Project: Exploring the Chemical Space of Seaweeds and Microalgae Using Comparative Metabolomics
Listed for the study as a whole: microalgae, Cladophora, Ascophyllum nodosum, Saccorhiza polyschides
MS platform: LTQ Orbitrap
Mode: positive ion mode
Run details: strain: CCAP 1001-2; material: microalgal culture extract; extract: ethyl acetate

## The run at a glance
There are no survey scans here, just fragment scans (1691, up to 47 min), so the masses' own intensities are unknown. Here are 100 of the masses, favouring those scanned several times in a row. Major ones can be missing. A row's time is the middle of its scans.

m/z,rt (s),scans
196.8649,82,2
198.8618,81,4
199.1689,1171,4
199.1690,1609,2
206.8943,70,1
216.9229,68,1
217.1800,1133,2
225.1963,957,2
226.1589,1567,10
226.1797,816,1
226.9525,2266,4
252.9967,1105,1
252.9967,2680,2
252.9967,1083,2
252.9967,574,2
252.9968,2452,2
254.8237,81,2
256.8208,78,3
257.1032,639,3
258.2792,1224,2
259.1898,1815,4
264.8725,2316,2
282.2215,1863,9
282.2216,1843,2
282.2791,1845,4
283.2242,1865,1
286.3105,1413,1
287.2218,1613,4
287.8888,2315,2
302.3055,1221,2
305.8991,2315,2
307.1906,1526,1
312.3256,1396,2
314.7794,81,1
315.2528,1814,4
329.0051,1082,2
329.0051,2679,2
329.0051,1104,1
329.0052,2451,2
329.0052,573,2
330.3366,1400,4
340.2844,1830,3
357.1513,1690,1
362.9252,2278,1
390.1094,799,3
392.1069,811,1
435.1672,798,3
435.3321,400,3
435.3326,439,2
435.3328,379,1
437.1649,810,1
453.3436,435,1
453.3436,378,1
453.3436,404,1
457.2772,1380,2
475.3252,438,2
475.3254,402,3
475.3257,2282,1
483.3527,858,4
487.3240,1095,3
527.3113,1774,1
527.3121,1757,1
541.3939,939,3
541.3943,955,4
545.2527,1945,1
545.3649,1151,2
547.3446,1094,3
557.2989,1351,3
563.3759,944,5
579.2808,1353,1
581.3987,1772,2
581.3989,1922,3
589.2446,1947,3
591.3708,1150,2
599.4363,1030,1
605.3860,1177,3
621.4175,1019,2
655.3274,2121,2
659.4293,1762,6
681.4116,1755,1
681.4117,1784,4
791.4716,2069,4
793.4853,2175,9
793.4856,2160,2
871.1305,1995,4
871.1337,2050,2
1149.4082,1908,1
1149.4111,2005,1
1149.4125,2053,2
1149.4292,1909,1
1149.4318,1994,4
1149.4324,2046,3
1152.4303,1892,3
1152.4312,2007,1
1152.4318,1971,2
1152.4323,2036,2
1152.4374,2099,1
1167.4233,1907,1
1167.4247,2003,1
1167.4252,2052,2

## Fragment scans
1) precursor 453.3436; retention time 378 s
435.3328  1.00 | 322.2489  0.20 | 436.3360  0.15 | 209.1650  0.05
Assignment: Tentatively O=C1CCCCCNC(=O)CCCCCNC(=O)CCCCCNC(=O)CCCCCN1 (C24H44N4O4, [M+H]+).
Possible structures for C24H44N4O4 [M+H]+ (probability):
  O=C1CCCCCNC(=O)CCCCCNC(=O)CCCCCNC(=O)CCCCCN1, p=65%
  something else, p=35%

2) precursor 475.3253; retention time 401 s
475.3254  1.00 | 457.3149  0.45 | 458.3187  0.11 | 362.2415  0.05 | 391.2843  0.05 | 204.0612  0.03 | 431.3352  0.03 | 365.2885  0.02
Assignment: Likely formula C24H44N4O4 ([M+Na]+, ion C24H44N4NaO4+).
Possible structures for C24H44N4O4 [M+Na]+ (probability):
  O=C1CCCCCNC(=O)CCCCCNC(=O)CCCCCNC(=O)CCCCCN1, p=25%
  CC(C)CC1NC(=O)C(CC(C)C)NC(=O)C(CC(C)C)NC(=O)C(CC(C)C)NC1=O, p=16%
  O=C1CCCCC(=O)NCCCCCCNC(=O)CCCCC(=O)NCCCCCCN1, p=4%
  something else, p=55%

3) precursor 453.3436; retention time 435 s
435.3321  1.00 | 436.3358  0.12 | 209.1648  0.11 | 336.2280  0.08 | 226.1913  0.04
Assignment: Tentatively O=C1CCCCC(=O)NCCCCCCNC(=O)CCCCC(=O)NCCCCCCN1 (C24H44N4O4, [M+H]+).
Possible structures for C24H44N4O4 [M+H]+ (probability):
  O=C1CCCCC(=O)NCCCCCCNC(=O)CCCCC(=O)NCCCCCCN1, p=65%
  O=C1CCCCCNC(=O)CCCCCNC(=O)CCCCCNC(=O)CCCCCN1, p=8%
  something else, p=27%

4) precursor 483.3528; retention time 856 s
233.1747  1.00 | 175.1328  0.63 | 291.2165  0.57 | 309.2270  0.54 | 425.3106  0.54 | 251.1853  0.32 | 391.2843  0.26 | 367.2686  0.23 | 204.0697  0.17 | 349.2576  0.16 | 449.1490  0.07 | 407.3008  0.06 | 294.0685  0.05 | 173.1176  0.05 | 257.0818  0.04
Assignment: Tentatively PPG (8), CC(O)COC(C)COC(C)COC(C)COC(C)COC(C)COC(C)COC(C)CO (C24H50O9, [M+H]+). Class: Organooxygen compounds.
Possible structures for C24H50O9 [M+H]+ (probability):
  PPG (8), CC(O)COC(C)COC(C)COC(C)COC(C)COC(C)COC(C)COC(C)CO, p=64%
  OCCCOCCCOCCCOCCCOCCCOCCCOCCCOCCCO, p=6%
  something else, p=30%

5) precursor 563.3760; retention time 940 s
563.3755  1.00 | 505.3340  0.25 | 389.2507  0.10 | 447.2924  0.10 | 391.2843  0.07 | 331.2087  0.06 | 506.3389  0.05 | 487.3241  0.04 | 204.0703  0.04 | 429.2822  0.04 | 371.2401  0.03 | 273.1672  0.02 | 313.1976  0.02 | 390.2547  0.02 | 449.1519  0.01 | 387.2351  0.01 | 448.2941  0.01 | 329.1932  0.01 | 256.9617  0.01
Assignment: Tentatively PPG (9), CC(O)COC(C)COC(C)COC(C)COC(C)COC(C)COC(C)COC(C)COC(C)CO or a related isomer (C27H56O10, [M+Na]+).
Possible structures for C27H56O10 [M+Na]+ (probability):
  PPG (9), CC(O)COC(C)COC(C)COC(C)COC(C)COC(C)COC(C)COC(C)COC(C)CO, p=48%
  something else, p=52%

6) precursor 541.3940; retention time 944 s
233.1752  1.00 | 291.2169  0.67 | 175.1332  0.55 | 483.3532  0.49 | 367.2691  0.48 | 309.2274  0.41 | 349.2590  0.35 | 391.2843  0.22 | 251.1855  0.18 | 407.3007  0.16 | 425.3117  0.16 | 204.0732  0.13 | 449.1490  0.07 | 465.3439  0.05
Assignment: [M+H]+ of C27H56O10, probably PPG (9), CC(O)COC(C)COC(C)COC(C)COC(C)COC(C)COC(C)COC(C)COC(C)CO.
Possible structures for C27H56O10 [M+H]+ (probability):
  PPG (9), CC(O)COC(C)COC(C)COC(C)COC(C)COC(C)COC(C)COC(C)COC(C)CO, p=74%
  something else, p=26%

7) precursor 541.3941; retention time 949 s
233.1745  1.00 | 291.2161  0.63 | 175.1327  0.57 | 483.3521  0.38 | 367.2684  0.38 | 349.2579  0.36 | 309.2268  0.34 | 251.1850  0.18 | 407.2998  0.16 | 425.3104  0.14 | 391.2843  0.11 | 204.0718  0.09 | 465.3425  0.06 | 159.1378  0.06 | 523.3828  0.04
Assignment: [M+H]+ of C27H56O10, probably PPG (9), CC(O)COC(C)COC(C)COC(C)COC(C)COC(C)COC(C)COC(C)COC(C)CO.
Possible structures for C27H56O10 [M+H]+ (probability):
  PPG (9), CC(O)COC(C)COC(C)COC(C)COC(C)COC(C)COC(C)COC(C)COC(C)CO, p=74%
  something else, p=26%

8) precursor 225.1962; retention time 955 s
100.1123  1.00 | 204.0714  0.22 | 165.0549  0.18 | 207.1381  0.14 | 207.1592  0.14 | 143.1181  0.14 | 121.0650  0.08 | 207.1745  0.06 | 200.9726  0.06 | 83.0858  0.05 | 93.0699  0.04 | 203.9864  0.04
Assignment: [M+H]+ of C13H24N2O, probably Dicyclohexylurea, O=C(NC1CCCCC1)NC1CCCCC1.
Possible structures for C13H24N2O [M+H]+ (probability):
  Dicyclohexylurea, O=C(NC1CCCCC1)NC1CCCCC1, p=77%
  something else, p=23%

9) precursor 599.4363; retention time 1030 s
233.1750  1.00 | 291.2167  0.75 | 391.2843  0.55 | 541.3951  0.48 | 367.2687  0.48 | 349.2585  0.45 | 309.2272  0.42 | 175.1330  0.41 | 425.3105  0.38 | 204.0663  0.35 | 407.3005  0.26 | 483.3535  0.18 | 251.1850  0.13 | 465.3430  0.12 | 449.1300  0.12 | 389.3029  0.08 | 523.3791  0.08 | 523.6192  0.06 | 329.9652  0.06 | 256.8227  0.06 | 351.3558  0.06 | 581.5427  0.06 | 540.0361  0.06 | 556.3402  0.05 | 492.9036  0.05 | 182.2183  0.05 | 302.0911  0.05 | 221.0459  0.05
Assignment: Tentatively PPG (10), CC(O)COC(C)COC(C)COC(C)COC(C)COC(C)COC(C)COC(C)COC(C)COC(C)CO (C30H62O11, [M+H]+).
Possible structures for C30H62O11 [M+H]+ (probability):
  PPG (10), CC(O)COC(C)COC(C)COC(C)COC(C)COC(C)COC(C)COC(C)COC(C)COC(C)CO, p=68%
  something else, p=32%

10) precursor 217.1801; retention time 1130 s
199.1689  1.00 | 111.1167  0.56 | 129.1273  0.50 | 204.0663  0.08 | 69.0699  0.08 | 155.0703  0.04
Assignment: Likely formula C12H24O3 ([M+H]+, ion C12H25O3+).
Possible structures for C12H24O3 [M+H]+ (probability):
  CC(C)C(=O)OCC(C)(C)C(O)C(C)C, p=10%
  3-hydroxy-2,4,4-trimethylpentyl 2-methylpropanoate, CC(C)C(=O)OCC(C)C(O)C(C)(C)C, p=3%
  something else, p=87%

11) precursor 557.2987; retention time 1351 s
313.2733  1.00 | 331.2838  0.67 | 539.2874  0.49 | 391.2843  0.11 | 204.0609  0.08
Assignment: A weak lead: SQMG 16:0, C25H48O11S, [M+H]+.

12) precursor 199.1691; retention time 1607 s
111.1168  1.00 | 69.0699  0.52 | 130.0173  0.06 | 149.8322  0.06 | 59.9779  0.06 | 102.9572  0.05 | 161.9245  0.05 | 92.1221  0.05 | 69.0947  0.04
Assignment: Likely formula C12H22O2 ([M+H]+, ion C12H23O2+).
Possible structures for C12H22O2 [M+H]+ (probability):
  1-Octen-3-yl butyrate, C=CC(CCCCC)OC(=O)CCC, p=27%
  something else, p=73%

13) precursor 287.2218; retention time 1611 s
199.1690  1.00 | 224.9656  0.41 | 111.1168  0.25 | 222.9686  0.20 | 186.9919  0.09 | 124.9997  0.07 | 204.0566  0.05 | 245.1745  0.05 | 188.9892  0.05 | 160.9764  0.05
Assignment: Likely formula C16H30O4 ([M+H]+, ion C16H31O4+).
Possible structures for C16H30O4 [M+H]+ (probability):
  2,2,4-Trimethyl-1,3-pentadienol diisobutyrate, CC(C)C(=O)OCC(C)(C)C(OC(=O)C(C)C)C(C)C, p=19%
  CCCOC(=O)C(C)(C)CCC(C)(C)C(=O)OCCC (in silico), p=4%
  dipropyl 2-(2-methylpropyl)-2-propan-2-ylpropanedioate, CCCOC(=O)C(CC(C)C)(C(=O)OCCC)C(C)C, p=3%
  something else, p=74%

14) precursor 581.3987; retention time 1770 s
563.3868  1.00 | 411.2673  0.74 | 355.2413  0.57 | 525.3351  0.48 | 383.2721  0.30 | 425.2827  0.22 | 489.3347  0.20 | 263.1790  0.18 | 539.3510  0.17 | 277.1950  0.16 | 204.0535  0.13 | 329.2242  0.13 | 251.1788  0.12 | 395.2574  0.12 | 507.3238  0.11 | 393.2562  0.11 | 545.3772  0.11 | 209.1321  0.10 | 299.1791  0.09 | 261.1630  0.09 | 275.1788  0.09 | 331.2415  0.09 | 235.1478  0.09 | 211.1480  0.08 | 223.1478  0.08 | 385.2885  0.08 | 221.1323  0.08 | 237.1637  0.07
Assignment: Likely formula C40H52O3 ([M+H]+, ion C40H53O3+). Class: Prenol lipids.

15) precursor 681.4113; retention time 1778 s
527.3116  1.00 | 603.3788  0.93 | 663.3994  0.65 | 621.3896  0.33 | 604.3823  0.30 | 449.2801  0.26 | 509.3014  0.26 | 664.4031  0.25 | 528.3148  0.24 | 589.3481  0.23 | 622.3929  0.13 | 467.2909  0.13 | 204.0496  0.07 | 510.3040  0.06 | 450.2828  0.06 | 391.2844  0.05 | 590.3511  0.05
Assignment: Tentatively Fucoxanthin, CC(=O)OC1CC(C)(C)C(=C=CC(C)=CC=CC(C)=CC=CC=C(C)C=CC=C(C)C(=O)CC23OC2(C)CC(O)CC3(C)C)C(C)(O)C1 (C42H58O6, [M+Na]+).

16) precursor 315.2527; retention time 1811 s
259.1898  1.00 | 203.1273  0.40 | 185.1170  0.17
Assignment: [M+H]+ of C18H34O4, probably Dibutyl sebacate, CCCCOC(=O)CCCCCCCCC(=O)OCCCC.
Possible structures for C18H34O4 [M+H]+ (probability):
  Dibutyl sebacate, CCCCOC(=O)CCCCCCCCC(=O)OCCCC, p=87%
  something else, p=13%

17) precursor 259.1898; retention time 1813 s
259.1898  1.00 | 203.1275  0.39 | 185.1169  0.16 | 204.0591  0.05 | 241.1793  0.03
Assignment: Likely formula C14H26O4 ([M+H]+, ion C14H27O4+). This scan alone may not settle the call.
Possible structures for C14H26O4 [M+H]+ (probability):
  dibutyladipate, CCCCOC(=O)CCCCC(=O)OCCCC, p=8%
  Diisobutyl adipate, CC(C)COC(=O)CCCCC(=O)OCC(C)C, p=4%
  10-butoxy-10-oxodecanoic acid, CCCCOC(=O)CCCCCCCCC(=O)O (in silico), p=3%
  something else, p=85%

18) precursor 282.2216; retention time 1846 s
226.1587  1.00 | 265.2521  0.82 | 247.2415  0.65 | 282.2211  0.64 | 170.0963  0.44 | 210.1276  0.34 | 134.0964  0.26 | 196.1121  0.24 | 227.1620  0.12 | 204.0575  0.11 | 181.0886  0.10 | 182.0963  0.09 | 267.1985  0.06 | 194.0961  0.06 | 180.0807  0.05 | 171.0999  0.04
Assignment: Likely formula C20H27N ([M+H]+, ion C20H28N+). Class: Benzene and substituted derivatives.

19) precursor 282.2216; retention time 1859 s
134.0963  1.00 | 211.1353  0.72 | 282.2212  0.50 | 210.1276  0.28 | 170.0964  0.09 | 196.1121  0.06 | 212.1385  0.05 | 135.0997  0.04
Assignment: Likely formula C20H27N ([M+H]+, ion C20H28N+). Class: Benzene and substituted derivatives.
Possible structures for C20H27N [M+H]+ (probability):
  N-phenyl-4-(2,4,4-trimethylpentan-2-yl)aniline, CC(C)(C)CC(C)(C)c1ccc(Nc2ccccc2)cc1, p=32%
  DBDPA, CC(C)(C)c1ccc(Nc2ccc(C(C)(C)C)cc2)cc1, p=4%
  something else, p=64%

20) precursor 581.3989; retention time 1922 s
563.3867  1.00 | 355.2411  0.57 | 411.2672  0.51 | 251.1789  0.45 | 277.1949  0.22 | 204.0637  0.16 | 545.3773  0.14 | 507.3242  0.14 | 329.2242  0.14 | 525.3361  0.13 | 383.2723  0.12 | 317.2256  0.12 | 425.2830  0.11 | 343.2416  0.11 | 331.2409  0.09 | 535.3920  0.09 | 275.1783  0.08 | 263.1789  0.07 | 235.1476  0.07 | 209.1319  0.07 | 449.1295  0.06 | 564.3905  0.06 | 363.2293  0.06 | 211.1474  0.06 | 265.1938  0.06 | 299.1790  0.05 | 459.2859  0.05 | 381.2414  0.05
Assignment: Likely formula C40H52O3 ([M+H]+, ion C40H53O3+).

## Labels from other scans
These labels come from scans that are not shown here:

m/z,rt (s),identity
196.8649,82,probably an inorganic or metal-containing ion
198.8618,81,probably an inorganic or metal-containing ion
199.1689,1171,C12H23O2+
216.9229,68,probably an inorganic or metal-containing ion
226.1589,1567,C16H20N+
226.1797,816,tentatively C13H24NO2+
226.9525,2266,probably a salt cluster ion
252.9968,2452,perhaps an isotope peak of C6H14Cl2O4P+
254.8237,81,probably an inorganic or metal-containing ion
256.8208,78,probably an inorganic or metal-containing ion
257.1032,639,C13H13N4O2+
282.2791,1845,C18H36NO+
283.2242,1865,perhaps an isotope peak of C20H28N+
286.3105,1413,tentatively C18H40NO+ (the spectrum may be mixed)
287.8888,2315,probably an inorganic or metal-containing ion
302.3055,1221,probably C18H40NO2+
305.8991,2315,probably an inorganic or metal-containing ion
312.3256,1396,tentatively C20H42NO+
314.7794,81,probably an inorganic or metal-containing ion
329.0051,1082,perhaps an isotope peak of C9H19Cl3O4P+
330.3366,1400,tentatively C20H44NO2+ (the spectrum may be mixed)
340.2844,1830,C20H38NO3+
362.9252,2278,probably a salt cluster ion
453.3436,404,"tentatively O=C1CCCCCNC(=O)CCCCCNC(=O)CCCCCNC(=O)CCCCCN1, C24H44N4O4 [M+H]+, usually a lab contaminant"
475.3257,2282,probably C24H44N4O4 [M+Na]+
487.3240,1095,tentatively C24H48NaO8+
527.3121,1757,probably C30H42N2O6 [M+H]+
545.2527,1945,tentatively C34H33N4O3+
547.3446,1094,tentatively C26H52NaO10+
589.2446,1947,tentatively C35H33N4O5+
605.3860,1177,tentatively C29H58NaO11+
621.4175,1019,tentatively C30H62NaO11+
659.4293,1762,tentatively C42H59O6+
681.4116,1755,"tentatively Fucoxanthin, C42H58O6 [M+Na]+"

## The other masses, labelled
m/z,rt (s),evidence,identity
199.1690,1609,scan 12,probably C12H22O2 [M+H]+
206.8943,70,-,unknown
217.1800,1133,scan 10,probably C12H24O3 [M+H]+
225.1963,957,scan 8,"likely Dicyclohexylurea, C13H24N2O [M+H]+, usually a lab contaminant"
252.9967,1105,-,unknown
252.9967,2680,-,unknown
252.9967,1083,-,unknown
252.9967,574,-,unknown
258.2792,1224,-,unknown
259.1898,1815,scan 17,probably C14H26O4 [M+H]+
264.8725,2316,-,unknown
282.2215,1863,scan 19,probably C20H27N [M+H]+
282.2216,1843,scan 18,probably C20H27N [M+H]+
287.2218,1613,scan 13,probably C16H30O4 [M+H]+
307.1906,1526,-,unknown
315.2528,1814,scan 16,"likely Dibutyl sebacate, C18H34O4 [M+H]+, usually a lab contaminant"
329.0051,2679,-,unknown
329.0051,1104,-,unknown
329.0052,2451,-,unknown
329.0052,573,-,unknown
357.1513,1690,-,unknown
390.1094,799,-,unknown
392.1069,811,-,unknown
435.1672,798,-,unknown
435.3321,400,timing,"probably [M+H-H2O]+ of the molecule that gives 453.3436 (tentatively O=C1CCCCCNC(=O)CCCCCNC(=O)CCCCCNC(=O)CCCCCN1), usually a lab contaminant"
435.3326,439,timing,"probably [M+H-H2O]+ of the molecule that gives 453.3436 (tentatively O=C1CCCCC(=O)NCCCCCCNC(=O)CCCCC(=O)NCCCCCCN1), usually a lab contaminant"
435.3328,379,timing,"probably [M+H-H2O]+ of the molecule that gives 453.3436 (tentatively O=C1CCCCCNC(=O)CCCCCNC(=O)CCCCCNC(=O)CCCCCN1), usually a lab contaminant"
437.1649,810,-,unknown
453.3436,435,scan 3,"tentatively O=C1CCCCC(=O)NCCCCCCNC(=O)CCCCC(=O)NCCCCCCN1, C24H44N4O4 [M+H]+, usually a lab contaminant"
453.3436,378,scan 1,"tentatively O=C1CCCCCNC(=O)CCCCCNC(=O)CCCCCNC(=O)CCCCCN1, C24H44N4O4 [M+H]+, usually a lab contaminant"
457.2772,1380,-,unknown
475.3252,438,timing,"probably [M+Na]+ of the molecule that gives 453.3436 (tentatively O=C1CCCCC(=O)NCCCCCCNC(=O)CCCCC(=O)NCCCCCCN1), usually a lab contaminant"
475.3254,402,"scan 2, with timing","probably [M+Na]+ of the molecule that gives 453.3436 (tentatively O=C1CCCCCNC(=O)CCCCCNC(=O)CCCCCNC(=O)CCCCCN1), usually a lab contaminant"
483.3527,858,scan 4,"tentatively PPG (8), C24H50O9 [M+H]+, usually a lab contaminant"
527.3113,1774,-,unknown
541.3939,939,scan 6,"likely PPG (9), C27H56O10 [M+H]+, usually a lab contaminant"
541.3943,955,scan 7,"likely PPG (9), C27H56O10 [M+H]+, usually a lab contaminant"
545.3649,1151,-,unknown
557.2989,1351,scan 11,"tentatively SQMG 16:0, C25H48O11S [M+H]+"
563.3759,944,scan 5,"tentatively PPG (9) or an isomer, C27H56O10 [M+Na]+, usually a lab contaminant"
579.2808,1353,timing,probably [M+Na]+ of the molecule that gives 557.2989 (tentatively SQMG 16:0)
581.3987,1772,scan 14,probably C40H52O3 [M+H]+
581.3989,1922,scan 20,probably C40H52O3 [M+H]+
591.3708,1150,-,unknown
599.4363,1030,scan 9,"tentatively PPG (10), C30H62O11 [M+H]+, usually a lab contaminant"
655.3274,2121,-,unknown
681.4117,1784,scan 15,"tentatively Fucoxanthin, C42H58O6 [M+Na]+"
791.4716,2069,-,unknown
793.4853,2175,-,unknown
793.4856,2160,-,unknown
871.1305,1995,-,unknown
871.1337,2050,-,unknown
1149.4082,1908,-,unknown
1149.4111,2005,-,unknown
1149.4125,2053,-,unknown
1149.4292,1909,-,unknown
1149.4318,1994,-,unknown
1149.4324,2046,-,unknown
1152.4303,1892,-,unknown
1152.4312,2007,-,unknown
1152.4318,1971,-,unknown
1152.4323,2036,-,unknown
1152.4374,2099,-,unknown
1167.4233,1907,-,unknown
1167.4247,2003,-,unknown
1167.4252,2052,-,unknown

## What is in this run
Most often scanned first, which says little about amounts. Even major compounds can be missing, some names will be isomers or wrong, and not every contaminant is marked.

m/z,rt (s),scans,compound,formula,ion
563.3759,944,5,"tentatively PPG (9) or an isomer, usually a lab contaminant",C27H56O10,[M+Na]+
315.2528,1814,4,"likely Dibutyl sebacate, usually a lab contaminant",C18H34O4,[M+H]+
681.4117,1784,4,tentatively Fucoxanthin,C42H58O6,[M+Na]+
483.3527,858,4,"tentatively PPG (8), usually a lab contaminant",C24H50O9,[M+H]+
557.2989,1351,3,tentatively SQMG 16:0,C25H48O11S,[M+H]+
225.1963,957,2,"likely Dicyclohexylurea, usually a lab contaminant",C13H24N2O,[M+H]+
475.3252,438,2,"tentatively O=C1CCCCC(=O)NCCCCCCNC(=O)CCCCC(=O)NCCCCCCN1, usually a lab contaminant",C24H44N4O4,probably [M+Na]+
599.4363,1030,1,"tentatively PPG (10), usually a lab contaminant",C30H62O11,[M+H]+
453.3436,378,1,"tentatively O=C1CCCCCNC(=O)CCCCCNC(=O)CCCCCNC(=O)CCCCCN1, usually a lab contaminant",C24H44N4O4,[M+H]+